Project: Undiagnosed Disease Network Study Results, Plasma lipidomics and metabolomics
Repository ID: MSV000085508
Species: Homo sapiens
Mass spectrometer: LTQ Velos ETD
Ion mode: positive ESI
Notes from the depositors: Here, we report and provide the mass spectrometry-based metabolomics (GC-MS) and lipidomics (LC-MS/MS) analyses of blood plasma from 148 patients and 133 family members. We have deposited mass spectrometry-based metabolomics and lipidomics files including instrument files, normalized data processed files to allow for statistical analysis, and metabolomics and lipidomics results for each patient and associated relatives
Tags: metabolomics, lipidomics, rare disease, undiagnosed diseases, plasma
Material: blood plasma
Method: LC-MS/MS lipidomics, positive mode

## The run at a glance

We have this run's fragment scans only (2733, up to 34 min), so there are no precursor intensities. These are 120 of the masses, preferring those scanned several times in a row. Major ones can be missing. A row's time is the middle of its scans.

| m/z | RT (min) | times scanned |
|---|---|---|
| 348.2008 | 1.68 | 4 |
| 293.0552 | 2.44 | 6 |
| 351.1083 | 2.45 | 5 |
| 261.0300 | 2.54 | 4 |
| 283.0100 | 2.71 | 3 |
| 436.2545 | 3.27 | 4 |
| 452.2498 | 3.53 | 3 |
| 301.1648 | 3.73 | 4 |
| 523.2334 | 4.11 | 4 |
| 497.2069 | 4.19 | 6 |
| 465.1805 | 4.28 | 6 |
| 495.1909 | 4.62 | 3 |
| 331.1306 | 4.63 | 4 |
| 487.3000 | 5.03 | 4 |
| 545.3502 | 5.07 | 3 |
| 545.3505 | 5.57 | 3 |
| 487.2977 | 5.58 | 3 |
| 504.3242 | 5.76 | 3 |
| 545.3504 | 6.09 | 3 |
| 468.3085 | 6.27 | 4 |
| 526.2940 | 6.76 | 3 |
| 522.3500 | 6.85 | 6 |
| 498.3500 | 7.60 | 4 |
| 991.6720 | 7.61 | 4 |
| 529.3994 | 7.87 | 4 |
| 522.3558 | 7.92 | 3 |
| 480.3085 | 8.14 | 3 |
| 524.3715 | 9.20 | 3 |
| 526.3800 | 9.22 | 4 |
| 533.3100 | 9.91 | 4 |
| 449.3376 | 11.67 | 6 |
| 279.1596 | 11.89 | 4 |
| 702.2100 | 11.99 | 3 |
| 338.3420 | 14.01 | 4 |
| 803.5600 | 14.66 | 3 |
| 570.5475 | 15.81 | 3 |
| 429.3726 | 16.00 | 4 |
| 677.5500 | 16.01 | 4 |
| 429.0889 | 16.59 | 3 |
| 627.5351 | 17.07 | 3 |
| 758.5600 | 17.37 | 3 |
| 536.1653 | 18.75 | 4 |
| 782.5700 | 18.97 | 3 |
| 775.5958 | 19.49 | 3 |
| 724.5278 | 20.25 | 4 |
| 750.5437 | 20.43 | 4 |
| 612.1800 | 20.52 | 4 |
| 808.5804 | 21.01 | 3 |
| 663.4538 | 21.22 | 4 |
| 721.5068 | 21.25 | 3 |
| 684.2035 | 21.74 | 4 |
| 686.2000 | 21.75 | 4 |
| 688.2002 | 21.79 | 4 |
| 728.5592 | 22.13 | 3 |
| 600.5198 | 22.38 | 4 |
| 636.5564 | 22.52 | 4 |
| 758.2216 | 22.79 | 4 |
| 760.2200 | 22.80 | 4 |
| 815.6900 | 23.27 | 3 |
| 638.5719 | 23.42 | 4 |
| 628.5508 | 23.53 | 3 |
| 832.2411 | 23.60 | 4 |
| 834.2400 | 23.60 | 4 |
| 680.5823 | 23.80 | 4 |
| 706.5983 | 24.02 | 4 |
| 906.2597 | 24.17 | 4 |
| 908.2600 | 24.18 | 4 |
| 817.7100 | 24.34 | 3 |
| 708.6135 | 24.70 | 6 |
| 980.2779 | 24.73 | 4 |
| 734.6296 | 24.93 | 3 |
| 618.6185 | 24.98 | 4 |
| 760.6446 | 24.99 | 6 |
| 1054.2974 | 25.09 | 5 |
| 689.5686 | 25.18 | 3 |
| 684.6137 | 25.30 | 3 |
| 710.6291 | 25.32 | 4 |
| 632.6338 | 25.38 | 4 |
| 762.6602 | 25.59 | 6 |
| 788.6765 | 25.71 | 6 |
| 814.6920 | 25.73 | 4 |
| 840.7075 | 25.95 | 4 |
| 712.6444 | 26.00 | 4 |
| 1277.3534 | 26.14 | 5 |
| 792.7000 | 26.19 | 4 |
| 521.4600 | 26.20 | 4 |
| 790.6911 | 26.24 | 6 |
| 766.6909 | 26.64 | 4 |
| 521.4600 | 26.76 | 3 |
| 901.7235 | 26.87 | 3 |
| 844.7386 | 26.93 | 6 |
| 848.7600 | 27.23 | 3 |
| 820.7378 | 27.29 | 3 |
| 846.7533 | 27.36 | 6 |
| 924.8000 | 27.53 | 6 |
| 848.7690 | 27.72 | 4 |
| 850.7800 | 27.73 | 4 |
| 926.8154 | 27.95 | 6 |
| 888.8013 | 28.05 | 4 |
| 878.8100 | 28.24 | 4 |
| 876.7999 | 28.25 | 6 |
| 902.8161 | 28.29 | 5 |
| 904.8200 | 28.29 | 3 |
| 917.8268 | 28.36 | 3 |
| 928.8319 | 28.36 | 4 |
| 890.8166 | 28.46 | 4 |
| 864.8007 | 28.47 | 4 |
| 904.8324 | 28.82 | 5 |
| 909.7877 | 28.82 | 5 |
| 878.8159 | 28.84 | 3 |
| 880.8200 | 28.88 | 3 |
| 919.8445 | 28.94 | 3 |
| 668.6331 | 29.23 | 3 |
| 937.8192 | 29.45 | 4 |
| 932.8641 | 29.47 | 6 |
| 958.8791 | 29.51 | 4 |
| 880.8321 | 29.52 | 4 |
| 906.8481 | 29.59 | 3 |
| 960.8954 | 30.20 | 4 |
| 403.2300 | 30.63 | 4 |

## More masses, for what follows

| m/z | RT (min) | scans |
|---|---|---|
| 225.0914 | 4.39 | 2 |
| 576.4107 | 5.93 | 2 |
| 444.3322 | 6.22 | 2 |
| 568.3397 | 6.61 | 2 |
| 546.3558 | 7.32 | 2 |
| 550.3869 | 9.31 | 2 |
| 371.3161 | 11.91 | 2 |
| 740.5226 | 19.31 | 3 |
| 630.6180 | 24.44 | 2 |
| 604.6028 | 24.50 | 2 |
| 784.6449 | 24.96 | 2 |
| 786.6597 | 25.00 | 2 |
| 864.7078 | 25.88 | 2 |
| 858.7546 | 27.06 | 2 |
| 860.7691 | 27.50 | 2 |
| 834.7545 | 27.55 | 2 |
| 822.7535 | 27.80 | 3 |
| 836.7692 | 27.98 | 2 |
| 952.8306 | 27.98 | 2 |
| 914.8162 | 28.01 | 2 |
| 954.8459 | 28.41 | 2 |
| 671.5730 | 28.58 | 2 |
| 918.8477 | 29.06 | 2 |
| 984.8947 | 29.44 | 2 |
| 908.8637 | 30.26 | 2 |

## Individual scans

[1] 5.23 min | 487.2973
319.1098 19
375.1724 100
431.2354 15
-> [M+H]+ of C29H43O4P; best candidate, uncertain: CC(C)(C)c1cc2c(c(C(C)(C)C)c1)OP(=O)(O)Oc1c(cc(C(C)(C)C)cc1C(C)(C)C)C2. Class: Organic phosphoric acids and derivatives.
Chance of each structure for C29H43O4P [M+H]+: CC(C)(C)c1cc2c(c(C(C)(C)C)c1)OP(=O)(O)Oc1c(cc(C(C)(C)C)cc1C(C)(C)C)C2: 54% | CC(C)(C)c1ccc2c(C(C)(C)C)c1Cc1c(C(C)(C)C)ccc(c1C(C)(C)C)OP(=O)(O)O2: 4% | COP1(=O)Oc2c(cc(C(C)(C)C)cc2C(C)(C)C)-c2cc(C(C)(C)C)cc(C(C)(C)C)c2O1: 4% | CC(C)(C)c1cc2c(c(C(C)(C)C)c1)Cc1c(cc(C(C)(C)C)cc1C(C)(C)C)OP(=O)(O)O2: 4% | none of these: 34%
Peak formulas, by exact mass: 319.1098 C17H20O4P+ (loss of C12H24) | 375.1724 C21H28O4P+ (loss of C8H16) | 431.2354 C25H36O4P+ (loss of C4H8)

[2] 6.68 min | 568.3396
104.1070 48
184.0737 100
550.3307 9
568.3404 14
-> [M+H]+ of LPC 22:6, C30H50NO7P (rule-based lipid annotation).
Peak formulas, by exact mass: 104.1070 C5H14NO+ | 184.0737 C5H15NO4P+ | 550.3307 C30H49NO6P+ (loss of H2O) | 568.3404 C30H51NO7P+ (precursor)

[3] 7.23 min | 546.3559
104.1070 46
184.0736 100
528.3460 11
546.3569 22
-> lysophosphatidylcholine; LPC 20:3; C28H52NO7P; [M+H]+.
Peak formulas, by exact mass: 104.1070 C5H14NO+ | 184.0736 C5H15NO4P+ | 528.3460 C28H51NO6P+ (loss of H2O) | 546.3569 C28H53NO7P+ (precursor)

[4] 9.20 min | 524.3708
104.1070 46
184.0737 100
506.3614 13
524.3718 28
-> lysophosphatidylcholine; LPC 18:0; C26H54NO7P; [M+H]+.
Peak formulas, by exact mass: 104.1070 C5H14NO+ | 184.0737 C5H15NO4P+ | 506.3614 C26H53NO6P+ (loss of H2O) | 524.3718 C26H55NO7P+ (precursor)

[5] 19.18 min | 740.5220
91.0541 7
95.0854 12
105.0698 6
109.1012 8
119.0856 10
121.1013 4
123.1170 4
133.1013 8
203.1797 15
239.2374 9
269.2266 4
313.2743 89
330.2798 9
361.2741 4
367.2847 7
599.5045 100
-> Level 3: PE 36:4 | C41H74NO8P | [M+H]+. Sum composition; the individual chains are not resolved.
Peak formulas, by exact mass: 91.0541 C7H7+ | 95.0854 C7H11+ | 105.0698 C8H9+ | 109.1012 C8H13+ | 119.0856 C9H11+ | 121.1013 C9H13+ | 123.1170 C9H15+ | 133.1013 C10H13+ | 203.1797 C15H23+ | 239.2374 C16H31O+ | 269.2266 C20H29+ | 313.2743 C19H37O3+ | 330.2798 C22H36NO+ | 361.2741 C23H37O3+ | 367.2847 C22H39O4+ | 599.5045 C39H67O4+ (loss of C2H8NO4P)

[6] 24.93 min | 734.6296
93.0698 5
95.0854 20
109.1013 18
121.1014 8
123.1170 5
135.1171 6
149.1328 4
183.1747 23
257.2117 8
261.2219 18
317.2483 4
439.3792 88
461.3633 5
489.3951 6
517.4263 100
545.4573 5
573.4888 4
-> [M+NH4]+ of TG 42:3, C45H80O6 (rule-based lipid annotation).
Peak formulas, by exact mass: 93.0698 C7H9+ | 95.0854 C7H11+ | 109.1013 C8H13+ | 121.1014 C9H13+ | 123.1170 C9H15+ | 135.1171 C10H15+ | 149.1328 C11H17+ | 183.1747 C12H23O+ | 257.2117 C15H29O3+ | 261.2219 C18H29O+ | 317.2483 C21H33O2+ | 439.3792 C27H51O4+ | 461.3633 C29H49O4+ | 489.3951 C31H53O4+ | 517.4263 C33H57O4+ | 545.4573 C35H61O4+ (loss of C10H23NO2) | 573.4888 C37H65O4+ (loss of C8H19NO2)

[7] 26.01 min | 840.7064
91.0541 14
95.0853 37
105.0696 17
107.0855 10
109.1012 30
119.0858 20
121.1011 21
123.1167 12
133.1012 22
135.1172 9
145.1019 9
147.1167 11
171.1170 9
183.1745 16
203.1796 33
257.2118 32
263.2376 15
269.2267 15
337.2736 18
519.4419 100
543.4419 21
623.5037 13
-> Lipid: TG 50:6 (C53H90O6, [M+NH4]+).
Peak formulas, by exact mass: 91.0541 C7H7+ | 95.0853 C7H11+ | 105.0696 C8H9+ | 107.0855 C8H11+ | 109.1012 C8H13+ | 119.0858 C9H11+ | 121.1011 C9H13+ | 123.1167 C9H15+ | 133.1012 C10H13+ | 135.1172 C10H15+ | 145.1019 C11H13+ | 147.1167 C11H15+ | 171.1170 C13H15+ | 183.1745 C12H23O+ | 203.1796 C15H23+ | 257.2118 C15H29O3+ | 263.2376 C18H31O+ | 269.2267 C20H29+ | 337.2736 C21H37O3+ | 519.4419 C33H59O4+ | 543.4419 C35H59O4+ | 623.5037 C41H67O4+

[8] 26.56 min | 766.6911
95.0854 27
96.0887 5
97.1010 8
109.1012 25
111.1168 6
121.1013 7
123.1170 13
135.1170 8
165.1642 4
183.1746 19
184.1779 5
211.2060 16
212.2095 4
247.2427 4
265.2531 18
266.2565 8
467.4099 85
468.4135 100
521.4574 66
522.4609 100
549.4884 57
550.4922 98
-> triacylglycerol; TG 44:1; C47H88O6; [M+NH4]+. Sum composition; the individual chains are not resolved.
Peak formulas, by exact mass: 95.0854 C7H11+ | 97.1010 C7H13+ | 109.1012 C8H13+ | 111.1168 C8H15+ | 121.1013 C9H13+ | 123.1170 C9H15+ | 135.1170 C10H15+ | 165.1642 C12H21+ | 183.1746 C12H23O+ | 211.2060 C14H27O+ | 247.2427 C18H31+ | 265.2531 C18H33O+ | 467.4099 C29H55O4+ | 521.4574 C33H61O4+ | 549.4884 C35H65O4+

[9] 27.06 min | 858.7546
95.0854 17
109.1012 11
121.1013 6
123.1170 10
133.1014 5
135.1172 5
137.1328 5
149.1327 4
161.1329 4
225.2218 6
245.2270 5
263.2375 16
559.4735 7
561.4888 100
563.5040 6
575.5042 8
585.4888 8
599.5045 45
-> Level 3: TG 51:4 | C54H96O6 | [M+NH4]+. Sum composition; the individual chains are not resolved.
Peak formulas, by exact mass: 95.0854 C7H11+ | 109.1012 C8H13+ | 121.1013 C9H13+ | 123.1170 C9H15+ | 133.1014 C10H13+ | 135.1172 C10H15+ | 137.1328 C10H17+ | 149.1327 C11H17+ | 161.1329 C12H17+ | 225.2218 C15H29O+ | 245.2270 C18H29+ | 263.2375 C18H31O+ | 559.4735 C36H63O4+ | 561.4888 C36H65O4+ | 563.5040 C36H67O4+ | 575.5042 C37H67O4+ | 585.4888 C38H65O4+ | 599.5045 C39H67O4+

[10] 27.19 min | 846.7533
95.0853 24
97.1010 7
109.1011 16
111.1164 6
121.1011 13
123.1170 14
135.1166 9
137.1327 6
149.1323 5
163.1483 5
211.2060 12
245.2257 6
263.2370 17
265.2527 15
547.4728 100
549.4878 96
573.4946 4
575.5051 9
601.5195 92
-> Lipid: TG 50:3 (C53H96O6, [M+NH4]+).
Peak formulas, by exact mass: 95.0853 C7H11+ | 97.1010 C7H13+ | 109.1011 C8H13+ | 111.1164 C8H15+ | 121.1011 C9H13+ | 123.1170 C9H15+ | 135.1166 C10H15+ | 137.1327 C10H17+ | 149.1323 C11H17+ | 163.1483 C12H19+ | 211.2060 C14H27O+ | 245.2257 C18H29+ | 263.2370 C18H31O+ | 265.2527 C18H33O+ | 547.4728 C35H63O4+ | 549.4878 C35H65O4+ | 575.5051 C37H67O4+ | 601.5195 C39H69O4+

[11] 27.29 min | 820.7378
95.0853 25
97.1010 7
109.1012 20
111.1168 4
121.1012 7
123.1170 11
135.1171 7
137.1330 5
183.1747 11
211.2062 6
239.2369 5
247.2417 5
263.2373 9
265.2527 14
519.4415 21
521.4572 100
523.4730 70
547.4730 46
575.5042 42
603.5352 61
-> Level 3: TG 48:2 | C51H94O6 | [M+NH4]+. Only the total of carbons and double bonds is known.
Peak formulas, by exact mass: 95.0853 C7H11+ | 97.1010 C7H13+ | 109.1012 C8H13+ | 111.1168 C8H15+ | 121.1012 C9H13+ | 123.1170 C9H15+ | 135.1171 C10H15+ | 137.1330 C10H17+ | 183.1747 C12H23O+ | 211.2062 C14H27O+ | 239.2369 C16H31O+ | 247.2417 C18H31+ | 263.2373 C18H31O+ | 265.2527 C18H33O+ | 519.4415 C33H59O4+ | 521.4572 C33H61O4+ | 523.4730 C33H63O4+ | 547.4730 C35H63O4+ | 575.5042 C37H67O4+ | 603.5352 C39H71O4+

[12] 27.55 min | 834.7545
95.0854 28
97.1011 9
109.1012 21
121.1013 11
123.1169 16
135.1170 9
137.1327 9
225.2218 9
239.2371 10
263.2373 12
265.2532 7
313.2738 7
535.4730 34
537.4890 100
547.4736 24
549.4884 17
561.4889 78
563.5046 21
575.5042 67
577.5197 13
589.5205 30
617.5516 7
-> Lipid: TG 49:2 (C52H96O6, [M+NH4]+). Only the total of carbons and double bonds is known.
Peak formulas, by exact mass: 95.0854 C7H11+ | 97.1011 C7H13+ | 109.1012 C8H13+ | 121.1013 C9H13+ | 123.1169 C9H15+ | 135.1170 C10H15+ | 137.1327 C10H17+ | 225.2218 C15H29O+ | 239.2371 C16H31O+ | 263.2373 C18H31O+ | 265.2532 C18H33O+ | 313.2738 C19H37O3+ | 535.4730 C34H63O4+ | 537.4890 C34H65O4+ | 547.4736 C35H63O4+ | 549.4884 C35H65O4+ | 561.4889 C36H65O4+ | 563.5046 C36H67O4+ | 575.5042 C37H67O4+ | 577.5197 C37H69O4+ | 589.5205 C38H69O4+ | 617.5516 C40H73O4+

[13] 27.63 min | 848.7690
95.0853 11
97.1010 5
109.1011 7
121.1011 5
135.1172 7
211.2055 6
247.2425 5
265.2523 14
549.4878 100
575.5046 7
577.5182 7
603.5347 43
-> [M+NH4]+ of TG 50:2, C53H98O6 (rule-based lipid annotation).
Peak formulas, by exact mass: 95.0853 C7H11+ | 97.1010 C7H13+ | 109.1011 C8H13+ | 121.1011 C9H13+ | 135.1172 C10H15+ | 211.2055 C14H27O+ | 247.2425 C18H31+ | 265.2523 C18H33O+ | 549.4878 C35H65O4+ | 575.5046 C37H67O4+ | 577.5182 C37H69O4+ | 603.5347 C39H71O4+

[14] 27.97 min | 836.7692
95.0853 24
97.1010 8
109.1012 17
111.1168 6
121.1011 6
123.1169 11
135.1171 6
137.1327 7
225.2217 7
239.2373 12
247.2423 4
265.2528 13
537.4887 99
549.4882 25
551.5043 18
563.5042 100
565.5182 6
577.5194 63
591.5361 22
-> triacylglycerol; TG 49:1; C52H98O6; [M+NH4]+. Sum composition; the individual chains are not resolved.
Peak formulas, by exact mass: 95.0853 C7H11+ | 97.1010 C7H13+ | 109.1012 C8H13+ | 111.1168 C8H15+ | 121.1011 C9H13+ | 123.1169 C9H15+ | 135.1171 C10H15+ | 137.1327 C10H17+ | 225.2217 C15H29O+ | 239.2373 C16H31O+ | 247.2423 C18H31+ | 265.2528 C18H33O+ | 537.4887 C34H65O4+ | 549.4882 C35H65O4+ | 551.5043 C35H67O4+ | 563.5042 C36H67O4+ | 565.5182 C36H69O4+ | 577.5194 C37H69O4+ | 591.5361 C38H71O4+

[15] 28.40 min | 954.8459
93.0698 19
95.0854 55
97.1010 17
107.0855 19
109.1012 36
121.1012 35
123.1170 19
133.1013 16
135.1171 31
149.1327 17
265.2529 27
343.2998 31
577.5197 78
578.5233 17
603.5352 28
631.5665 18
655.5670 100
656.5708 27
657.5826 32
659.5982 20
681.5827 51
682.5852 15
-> Level 3: TG 58:5 | C61H108O6 | [M+NH4]+. Only the total of carbons and double bonds is known.
Peak formulas, by exact mass: 93.0698 C7H9+ | 95.0854 C7H11+ | 97.1010 C7H13+ | 107.0855 C8H11+ | 109.1012 C8H13+ | 121.1012 C9H13+ | 123.1170 C9H15+ | 133.1013 C10H13+ | 135.1171 C10H15+ | 149.1327 C11H17+ | 265.2529 C18H33O+ | 343.2998 C24H39O+ | 577.5197 C37H69O4+ | 603.5352 C39H71O4+ | 631.5665 C41H75O4+ | 655.5670 C43H75O4+ | 657.5826 C43H77O4+ | 659.5982 C43H79O4+ | 681.5827 C45H77O4+

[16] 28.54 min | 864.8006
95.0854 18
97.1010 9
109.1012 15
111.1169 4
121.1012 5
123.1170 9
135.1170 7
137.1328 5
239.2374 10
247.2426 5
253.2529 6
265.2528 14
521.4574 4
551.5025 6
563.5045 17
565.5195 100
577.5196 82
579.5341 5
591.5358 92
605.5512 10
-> Level 3: TG 51:1 | C54H102O6 | [M+NH4]+.
Peak formulas, by exact mass: 95.0854 C7H11+ | 97.1010 C7H13+ | 109.1012 C8H13+ | 111.1169 C8H15+ | 121.1012 C9H13+ | 123.1170 C9H15+ | 135.1170 C10H15+ | 137.1328 C10H17+ | 239.2374 C16H31O+ | 247.2426 C18H31+ | 253.2529 C17H33O+ | 265.2528 C18H33O+ | 521.4574 C33H61O4+ | 551.5025 C35H67O4+ | 563.5045 C36H67O4+ | 565.5195 C36H69O4+ | 577.5196 C37H69O4+ | 579.5341 C37H71O4+ | 591.5358 C38H71O4+ | 605.5512 C39H73O4+

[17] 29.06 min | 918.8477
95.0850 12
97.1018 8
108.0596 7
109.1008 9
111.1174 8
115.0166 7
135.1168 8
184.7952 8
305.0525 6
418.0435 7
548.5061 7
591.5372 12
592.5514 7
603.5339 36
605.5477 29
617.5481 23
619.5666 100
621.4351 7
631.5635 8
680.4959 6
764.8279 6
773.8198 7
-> Level 3: TG 55:2 | C58H108O6 | [M+NH4]+. Sum composition; the individual chains are not resolved.
Peak formulas, by exact mass: 95.0850 C7H11+ | 97.1018 C7H13+ | 109.1008 C8H13+ | 111.1174 C8H15+ | 135.1168 C10H15+ | 548.5061 C35H66NO3+ | 591.5372 C38H71O4+ | 603.5339 C39H71O4+ | 617.5481 C40H73O4+ | 619.5666 C40H75O4+ | 631.5635 C41H75O4+

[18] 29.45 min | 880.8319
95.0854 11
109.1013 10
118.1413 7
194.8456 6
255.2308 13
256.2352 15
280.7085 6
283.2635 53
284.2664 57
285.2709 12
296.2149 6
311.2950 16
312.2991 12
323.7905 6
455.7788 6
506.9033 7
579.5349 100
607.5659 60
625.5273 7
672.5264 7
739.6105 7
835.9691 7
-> triacylglycerol; TG 52:0; C55H106O6; [M+NH4]+.
Peak formulas, by exact mass: 95.0854 C7H11+ | 109.1013 C8H13+ | 255.2308 C16H31O2+ | 283.2635 C18H35O2+ | 311.2950 C20H39O2+ | 579.5349 C37H71O4+ | 607.5659 C39H75O4+

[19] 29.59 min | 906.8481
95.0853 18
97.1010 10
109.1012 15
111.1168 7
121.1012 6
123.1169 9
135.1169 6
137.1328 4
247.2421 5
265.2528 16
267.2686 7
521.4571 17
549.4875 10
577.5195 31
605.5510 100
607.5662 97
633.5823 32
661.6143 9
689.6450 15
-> [M+NH4]+ of TG 54:1, C57H108O6 (rule-based lipid annotation).
Peak formulas, by exact mass: 95.0853 C7H11+ | 97.1010 C7H13+ | 109.1012 C8H13+ | 111.1168 C8H15+ | 121.1012 C9H13+ | 123.1169 C9H15+ | 135.1169 C10H15+ | 137.1328 C10H17+ | 247.2421 C18H31+ | 265.2528 C18H33O+ | 267.2686 C18H35O+ | 521.4571 C33H61O4+ | 549.4875 C35H65O4+ | 577.5195 C37H69O4+ | 605.5510 C39H73O4+ | 607.5662 C39H75O4+ | 633.5823 C41H77O4+ | 661.6143 C43H81O4+ | 689.6450 C45H85O4+

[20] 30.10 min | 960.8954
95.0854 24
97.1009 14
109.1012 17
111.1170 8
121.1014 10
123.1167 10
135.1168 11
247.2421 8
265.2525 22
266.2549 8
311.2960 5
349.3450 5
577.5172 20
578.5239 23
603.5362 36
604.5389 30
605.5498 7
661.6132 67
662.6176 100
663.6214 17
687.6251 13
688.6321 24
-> Level 3: TG 58:2 | C61H114O6 | [M+NH4]+. Sum composition; the individual chains are not resolved.
Peak formulas, by exact mass: 95.0854 C7H11+ | 97.1009 C7H13+ | 109.1012 C8H13+ | 111.1170 C8H15+ | 121.1014 C9H13+ | 123.1167 C9H15+ | 135.1168 C10H15+ | 247.2421 C18H31+ | 265.2525 C18H33O+ | 311.2960 C20H39O2+ | 349.3450 C24H45O+ | 577.5172 C37H69O4+ | 603.5362 C39H71O4+ | 605.5498 C39H73O4+ | 661.6132 C43H81O4+

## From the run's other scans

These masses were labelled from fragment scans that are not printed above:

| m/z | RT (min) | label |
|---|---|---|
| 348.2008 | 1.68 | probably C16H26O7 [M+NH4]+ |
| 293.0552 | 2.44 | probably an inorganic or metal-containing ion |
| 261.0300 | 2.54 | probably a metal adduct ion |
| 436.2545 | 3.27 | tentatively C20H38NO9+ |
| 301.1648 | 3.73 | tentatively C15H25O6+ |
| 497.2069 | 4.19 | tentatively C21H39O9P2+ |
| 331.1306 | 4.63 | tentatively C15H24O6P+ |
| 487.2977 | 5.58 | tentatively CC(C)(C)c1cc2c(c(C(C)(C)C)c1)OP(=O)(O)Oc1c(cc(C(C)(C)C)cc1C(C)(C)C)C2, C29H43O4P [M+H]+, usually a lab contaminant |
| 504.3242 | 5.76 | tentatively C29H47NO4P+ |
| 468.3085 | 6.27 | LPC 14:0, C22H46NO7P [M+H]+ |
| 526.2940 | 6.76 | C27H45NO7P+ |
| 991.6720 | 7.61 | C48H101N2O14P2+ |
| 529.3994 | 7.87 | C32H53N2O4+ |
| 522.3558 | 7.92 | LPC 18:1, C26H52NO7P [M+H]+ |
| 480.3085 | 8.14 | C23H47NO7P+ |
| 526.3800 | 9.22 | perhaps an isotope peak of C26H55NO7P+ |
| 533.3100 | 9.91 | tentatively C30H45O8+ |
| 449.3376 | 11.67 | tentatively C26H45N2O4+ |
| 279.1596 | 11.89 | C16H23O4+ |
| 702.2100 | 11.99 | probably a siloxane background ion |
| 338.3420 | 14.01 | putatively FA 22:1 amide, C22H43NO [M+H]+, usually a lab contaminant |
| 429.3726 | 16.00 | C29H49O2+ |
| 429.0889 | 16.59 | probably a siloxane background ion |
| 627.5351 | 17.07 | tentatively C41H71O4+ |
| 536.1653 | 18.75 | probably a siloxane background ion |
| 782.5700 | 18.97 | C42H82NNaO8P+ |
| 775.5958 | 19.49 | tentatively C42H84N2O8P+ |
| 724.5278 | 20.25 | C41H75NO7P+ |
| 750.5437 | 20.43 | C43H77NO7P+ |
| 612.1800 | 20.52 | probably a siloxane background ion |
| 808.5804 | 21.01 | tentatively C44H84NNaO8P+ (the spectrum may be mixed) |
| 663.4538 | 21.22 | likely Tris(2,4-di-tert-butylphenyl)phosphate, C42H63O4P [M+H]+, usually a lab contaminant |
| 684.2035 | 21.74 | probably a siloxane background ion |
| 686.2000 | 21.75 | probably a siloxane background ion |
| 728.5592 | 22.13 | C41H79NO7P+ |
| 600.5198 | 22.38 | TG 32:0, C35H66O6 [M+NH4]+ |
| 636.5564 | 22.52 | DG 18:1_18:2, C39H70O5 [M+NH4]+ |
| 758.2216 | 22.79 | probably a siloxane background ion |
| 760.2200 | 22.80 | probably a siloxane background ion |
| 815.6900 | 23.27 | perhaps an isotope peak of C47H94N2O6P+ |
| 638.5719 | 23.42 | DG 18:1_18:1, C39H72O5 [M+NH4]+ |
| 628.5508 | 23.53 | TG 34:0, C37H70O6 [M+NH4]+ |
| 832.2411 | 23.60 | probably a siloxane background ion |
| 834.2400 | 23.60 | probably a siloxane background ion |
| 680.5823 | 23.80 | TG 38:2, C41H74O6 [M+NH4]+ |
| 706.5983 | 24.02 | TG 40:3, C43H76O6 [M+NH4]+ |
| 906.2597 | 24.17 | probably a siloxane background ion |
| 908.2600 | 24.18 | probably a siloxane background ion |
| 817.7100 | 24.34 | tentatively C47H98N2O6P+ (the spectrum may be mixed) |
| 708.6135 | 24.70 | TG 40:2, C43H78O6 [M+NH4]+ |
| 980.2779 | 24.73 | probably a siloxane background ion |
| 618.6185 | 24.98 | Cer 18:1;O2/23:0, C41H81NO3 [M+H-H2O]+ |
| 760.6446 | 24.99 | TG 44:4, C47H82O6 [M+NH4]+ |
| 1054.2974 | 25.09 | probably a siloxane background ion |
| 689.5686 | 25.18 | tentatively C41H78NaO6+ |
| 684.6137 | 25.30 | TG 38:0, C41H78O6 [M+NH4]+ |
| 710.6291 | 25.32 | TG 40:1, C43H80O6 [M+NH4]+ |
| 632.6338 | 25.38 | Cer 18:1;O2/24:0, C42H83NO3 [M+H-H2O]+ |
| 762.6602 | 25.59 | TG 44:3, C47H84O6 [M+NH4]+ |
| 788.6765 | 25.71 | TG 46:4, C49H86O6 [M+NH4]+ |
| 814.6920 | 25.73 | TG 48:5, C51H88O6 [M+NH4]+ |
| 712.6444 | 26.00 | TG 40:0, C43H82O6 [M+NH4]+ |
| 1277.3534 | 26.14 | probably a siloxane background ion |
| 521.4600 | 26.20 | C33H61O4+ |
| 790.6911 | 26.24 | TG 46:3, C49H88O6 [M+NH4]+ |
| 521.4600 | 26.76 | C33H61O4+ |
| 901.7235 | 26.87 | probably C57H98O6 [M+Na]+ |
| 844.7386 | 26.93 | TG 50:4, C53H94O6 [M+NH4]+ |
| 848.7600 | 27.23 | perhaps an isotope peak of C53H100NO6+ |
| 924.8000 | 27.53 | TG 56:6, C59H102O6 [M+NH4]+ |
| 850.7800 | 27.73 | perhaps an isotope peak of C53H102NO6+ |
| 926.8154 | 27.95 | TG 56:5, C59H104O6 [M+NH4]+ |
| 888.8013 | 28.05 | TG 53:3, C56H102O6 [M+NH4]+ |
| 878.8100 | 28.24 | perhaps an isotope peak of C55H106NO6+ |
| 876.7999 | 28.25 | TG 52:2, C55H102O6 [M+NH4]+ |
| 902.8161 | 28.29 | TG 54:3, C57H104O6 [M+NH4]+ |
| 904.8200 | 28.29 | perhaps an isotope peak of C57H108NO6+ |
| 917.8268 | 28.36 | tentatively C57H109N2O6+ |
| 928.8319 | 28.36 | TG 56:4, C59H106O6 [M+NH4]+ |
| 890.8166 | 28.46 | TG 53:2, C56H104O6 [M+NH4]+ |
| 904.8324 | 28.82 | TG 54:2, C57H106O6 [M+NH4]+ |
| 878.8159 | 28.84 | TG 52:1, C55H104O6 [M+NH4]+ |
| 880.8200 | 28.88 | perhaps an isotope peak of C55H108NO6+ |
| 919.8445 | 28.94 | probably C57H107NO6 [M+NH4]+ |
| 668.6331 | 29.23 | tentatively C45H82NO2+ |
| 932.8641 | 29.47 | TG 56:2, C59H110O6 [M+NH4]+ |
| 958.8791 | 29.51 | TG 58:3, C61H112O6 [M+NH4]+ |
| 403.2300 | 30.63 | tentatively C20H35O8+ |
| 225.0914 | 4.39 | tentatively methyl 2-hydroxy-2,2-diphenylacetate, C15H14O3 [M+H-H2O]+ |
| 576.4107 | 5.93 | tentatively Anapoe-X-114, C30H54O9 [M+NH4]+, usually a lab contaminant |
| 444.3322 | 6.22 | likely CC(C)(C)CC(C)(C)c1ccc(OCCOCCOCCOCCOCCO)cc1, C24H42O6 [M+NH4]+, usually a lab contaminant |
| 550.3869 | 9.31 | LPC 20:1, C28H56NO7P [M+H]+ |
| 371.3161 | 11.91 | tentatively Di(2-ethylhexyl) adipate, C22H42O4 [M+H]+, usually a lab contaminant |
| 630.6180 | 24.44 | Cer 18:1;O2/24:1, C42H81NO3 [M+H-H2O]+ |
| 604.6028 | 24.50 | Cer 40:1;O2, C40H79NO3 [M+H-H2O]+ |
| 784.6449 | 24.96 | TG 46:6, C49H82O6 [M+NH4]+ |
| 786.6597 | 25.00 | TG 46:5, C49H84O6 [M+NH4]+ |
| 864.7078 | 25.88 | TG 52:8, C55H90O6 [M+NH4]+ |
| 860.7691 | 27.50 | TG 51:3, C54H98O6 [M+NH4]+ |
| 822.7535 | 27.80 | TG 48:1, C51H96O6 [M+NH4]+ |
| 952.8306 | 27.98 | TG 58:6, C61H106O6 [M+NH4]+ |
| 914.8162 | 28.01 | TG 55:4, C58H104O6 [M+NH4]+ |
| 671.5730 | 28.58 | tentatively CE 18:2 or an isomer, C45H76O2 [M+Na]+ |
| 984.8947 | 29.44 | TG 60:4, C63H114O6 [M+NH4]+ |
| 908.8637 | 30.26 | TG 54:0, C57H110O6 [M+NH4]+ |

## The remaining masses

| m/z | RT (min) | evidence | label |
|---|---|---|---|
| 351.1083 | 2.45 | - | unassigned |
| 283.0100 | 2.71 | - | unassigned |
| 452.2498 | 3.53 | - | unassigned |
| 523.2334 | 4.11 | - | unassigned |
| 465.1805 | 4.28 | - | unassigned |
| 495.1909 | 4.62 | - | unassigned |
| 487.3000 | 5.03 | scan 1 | tentatively CC(C)(C)c1cc2c(c(C(C)(C)C)c1)OP(=O)(O)Oc1c(cc(C(C)(C)C)cc1C(C)(C)C)C2, C29H43O4P [M+H]+, usually a lab contaminant |
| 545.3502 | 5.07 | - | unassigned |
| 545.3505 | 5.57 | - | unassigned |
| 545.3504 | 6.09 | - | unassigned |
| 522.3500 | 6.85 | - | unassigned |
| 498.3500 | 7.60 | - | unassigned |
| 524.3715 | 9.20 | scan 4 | LPC 18:0, C26H54NO7P [M+H]+ |
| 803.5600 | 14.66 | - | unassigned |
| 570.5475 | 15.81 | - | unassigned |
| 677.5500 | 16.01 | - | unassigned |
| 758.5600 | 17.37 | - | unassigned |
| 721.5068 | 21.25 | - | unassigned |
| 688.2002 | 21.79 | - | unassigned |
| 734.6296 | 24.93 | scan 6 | TG 42:3, C45H80O6 [M+NH4]+ |
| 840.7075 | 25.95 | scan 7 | TG 50:6, C53H90O6 [M+NH4]+ |
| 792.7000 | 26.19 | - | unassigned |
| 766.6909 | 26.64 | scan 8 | TG 44:1, C47H88O6 [M+NH4]+ |
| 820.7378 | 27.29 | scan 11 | TG 48:2, C51H94O6 [M+NH4]+ |
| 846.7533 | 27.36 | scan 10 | TG 50:3, C53H96O6 [M+NH4]+ |
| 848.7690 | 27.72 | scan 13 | TG 50:2, C53H98O6 [M+NH4]+ |
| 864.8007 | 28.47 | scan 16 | TG 51:1, C54H102O6 [M+NH4]+ |
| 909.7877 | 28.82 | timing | probably [M+Na]+ of the molecule that gives 904.8324 (TG 54:2) |
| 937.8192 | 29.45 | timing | probably [M+Na]+ of the molecule that gives 932.8641 (TG 56:2) |
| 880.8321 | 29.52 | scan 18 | TG 52:0, C55H106O6 [M+NH4]+ |
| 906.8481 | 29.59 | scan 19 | TG 54:1, C57H108O6 [M+NH4]+ |
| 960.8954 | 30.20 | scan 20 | TG 58:2, C61H114O6 [M+NH4]+ |
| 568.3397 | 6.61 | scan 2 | LPC 22:6, C30H50NO7P [M+H]+ |
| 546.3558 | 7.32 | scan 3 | LPC 20:3, C28H52NO7P [M+H]+ |
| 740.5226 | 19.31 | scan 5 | PE 36:4, C41H74NO8P [M+H]+ |
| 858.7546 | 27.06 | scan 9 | TG 51:4, C54H96O6 [M+NH4]+ |
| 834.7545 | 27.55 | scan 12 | TG 49:2, C52H96O6 [M+NH4]+ |
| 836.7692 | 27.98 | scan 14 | TG 49:1, C52H98O6 [M+NH4]+ |
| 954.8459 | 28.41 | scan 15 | TG 58:5, C61H108O6 [M+NH4]+ |
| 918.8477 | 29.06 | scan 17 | TG 55:2, C58H108O6 [M+NH4]+ |

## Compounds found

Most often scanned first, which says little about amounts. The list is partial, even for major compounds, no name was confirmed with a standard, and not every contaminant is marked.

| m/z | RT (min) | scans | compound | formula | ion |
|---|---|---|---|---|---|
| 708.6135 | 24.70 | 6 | TG 40:2 | C43H78O6 | [M+NH4]+ |
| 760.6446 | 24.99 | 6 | TG 44:4 | C47H82O6 | [M+NH4]+ |
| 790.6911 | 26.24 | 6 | TG 46:3 | C49H88O6 | [M+NH4]+ |
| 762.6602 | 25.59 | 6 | TG 44:3 | C47H84O6 | [M+NH4]+ |
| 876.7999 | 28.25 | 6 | TG 52:2 | C55H102O6 | [M+NH4]+ |
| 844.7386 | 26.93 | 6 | TG 50:4 | C53H94O6 | [M+NH4]+ |
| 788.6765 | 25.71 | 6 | TG 46:4 | C49H86O6 | [M+NH4]+ |
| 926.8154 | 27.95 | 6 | TG 56:5 | C59H104O6 | [M+NH4]+ |
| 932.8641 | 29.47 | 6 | TG 56:2 | C59H110O6 | [M+NH4]+ |
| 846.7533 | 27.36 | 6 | TG 50:3 | C53H96O6 | [M+NH4]+ |
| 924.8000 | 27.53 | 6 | TG 56:6 | C59H102O6 | [M+NH4]+ |
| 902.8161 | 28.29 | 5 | TG 54:3 | C57H104O6 | [M+NH4]+ |
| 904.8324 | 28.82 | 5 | TG 54:2 | C57H106O6 | [M+NH4]+ |
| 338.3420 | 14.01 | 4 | putatively FA 22:1 amide, usually a lab contaminant | C22H43NO | [M+H]+ |
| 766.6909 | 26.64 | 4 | TG 44:1 | C47H88O6 | [M+NH4]+ |
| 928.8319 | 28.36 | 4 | TG 56:4 | C59H106O6 | [M+NH4]+ |
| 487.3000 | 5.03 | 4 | tentatively CC(C)(C)c1cc2c(c(C(C)(C)C)c1)OP(=O)(O)Oc1c(cc(C(C)(C)C)cc1C(C)(C)C)C2, usually a lab contaminant | C29H43O4P | [M+H]+ |
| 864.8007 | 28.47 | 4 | TG 51:1 | C54H102O6 | [M+NH4]+ |
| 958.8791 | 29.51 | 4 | TG 58:3 | C61H112O6 | [M+NH4]+ |
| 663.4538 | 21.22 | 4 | likely Tris(2,4-di-tert-butylphenyl)phosphate, usually a lab contaminant | C42H63O4P | [M+H]+ |
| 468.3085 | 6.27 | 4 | LPC 14:0 | C22H46NO7P | [M+H]+ |
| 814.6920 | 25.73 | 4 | TG 48:5 | C51H88O6 | [M+NH4]+ |
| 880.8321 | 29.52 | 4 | TG 52:0 | C55H106O6 | [M+NH4]+ |
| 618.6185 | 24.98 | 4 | Cer 18:1;O2/23:0 | C41H81NO3 | [M+H-H2O]+ |
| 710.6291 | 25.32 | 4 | TG 40:1 | C43H80O6 | [M+NH4]+ |
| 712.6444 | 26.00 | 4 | TG 40:0 | C43H82O6 | [M+NH4]+ |
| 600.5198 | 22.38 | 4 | TG 32:0 | C35H66O6 | [M+NH4]+ |
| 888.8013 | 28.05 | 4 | TG 53:3 | C56H102O6 | [M+NH4]+ |
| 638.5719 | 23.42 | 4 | DG 18:1_18:1 | C39H72O5 | [M+NH4]+ |
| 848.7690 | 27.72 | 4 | TG 50:2 | C53H98O6 | [M+NH4]+ |
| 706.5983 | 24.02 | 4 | TG 40:3 | C43H76O6 | [M+NH4]+ |
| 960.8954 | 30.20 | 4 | TG 58:2 | C61H114O6 | [M+NH4]+ |
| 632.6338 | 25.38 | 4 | Cer 18:1;O2/24:0 | C42H83NO3 | [M+H-H2O]+ |
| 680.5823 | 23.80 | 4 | TG 38:2 | C41H74O6 | [M+NH4]+ |
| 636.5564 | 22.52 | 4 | DG 18:1_18:2 | C39H70O5 | [M+NH4]+ |
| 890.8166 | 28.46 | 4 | TG 53:2 | C56H104O6 | [M+NH4]+ |
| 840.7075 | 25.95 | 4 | TG 50:6 | C53H90O6 | [M+NH4]+ |
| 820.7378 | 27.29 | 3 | TG 48:2 | C51H94O6 | [M+NH4]+ |
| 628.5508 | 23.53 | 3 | TG 34:0 | C37H70O6 | [M+NH4]+ |
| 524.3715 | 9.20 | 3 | LPC 18:0 | C26H54NO7P | [M+H]+ |
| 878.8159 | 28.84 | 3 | TG 52:1 | C55H104O6 | [M+NH4]+ |
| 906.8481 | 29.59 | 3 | TG 54:1 | C57H108O6 | [M+NH4]+ |
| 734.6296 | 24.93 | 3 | TG 42:3 | C45H80O6 | [M+NH4]+ |
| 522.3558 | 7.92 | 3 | LPC 18:1 | C26H52NO7P | [M+H]+ |
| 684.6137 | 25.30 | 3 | TG 38:0 | C41H78O6 | [M+NH4]+ |
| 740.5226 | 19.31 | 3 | PE 36:4 | C41H74NO8P | [M+H]+ |
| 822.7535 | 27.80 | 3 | TG 48:1 | C51H96O6 | [M+NH4]+ |
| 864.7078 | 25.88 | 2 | TG 52:8 | C55H90O6 | [M+NH4]+ |
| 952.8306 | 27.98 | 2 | TG 58:6 | C61H106O6 | [M+NH4]+ |
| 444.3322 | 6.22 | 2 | likely CC(C)(C)CC(C)(C)c1ccc(OCCOCCOCCOCCOCCO)cc1, usually a lab contaminant | C24H42O6 | [M+NH4]+ |
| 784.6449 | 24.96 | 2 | TG 46:6 | C49H82O6 | [M+NH4]+ |
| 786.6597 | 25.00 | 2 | TG 46:5 | C49H84O6 | [M+NH4]+ |
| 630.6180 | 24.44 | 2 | Cer 18:1;O2/24:1 | C42H81NO3 | [M+H-H2O]+ |
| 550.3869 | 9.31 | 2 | LPC 20:1 | C28H56NO7P | [M+H]+ |
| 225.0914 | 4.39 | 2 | tentatively methyl 2-hydroxy-2,2-diphenylacetate | C15H14O3 | [M+H-H2O]+ |
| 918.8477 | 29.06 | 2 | TG 55:2 | C58H108O6 | [M+NH4]+ |
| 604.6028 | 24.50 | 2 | Cer 40:1;O2 | C40H79NO3 | [M+H-H2O]+ |
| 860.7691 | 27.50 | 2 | TG 51:3 | C54H98O6 | [M+NH4]+ |
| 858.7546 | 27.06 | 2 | TG 51:4 | C54H96O6 | [M+NH4]+ |
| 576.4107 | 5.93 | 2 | tentatively Anapoe-X-114, usually a lab contaminant | C30H54O9 | [M+NH4]+ |
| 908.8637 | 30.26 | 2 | TG 54:0 | C57H110O6 | [M+NH4]+ |
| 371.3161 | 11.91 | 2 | tentatively Di(2-ethylhexyl) adipate, usually a lab contaminant | C22H42O4 | [M+H]+ |
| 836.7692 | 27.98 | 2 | TG 49:1 | C52H98O6 | [M+NH4]+ |
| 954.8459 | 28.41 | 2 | TG 58:5 | C61H108O6 | [M+NH4]+ |
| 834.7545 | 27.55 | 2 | TG 49:2 | C52H96O6 | [M+NH4]+ |
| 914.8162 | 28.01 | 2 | TG 55:4 | C58H104O6 | [M+NH4]+ |
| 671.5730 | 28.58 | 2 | tentatively CE 18:2 or an isomer | C45H76O2 | [M+Na]+ |
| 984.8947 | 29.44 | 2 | TG 60:4 | C63H114O6 | [M+NH4]+ |
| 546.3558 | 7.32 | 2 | LPC 20:3 | C28H52NO7P | [M+H]+ |
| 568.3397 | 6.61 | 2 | LPC 22:6 | C30H50NO7P | [M+H]+ |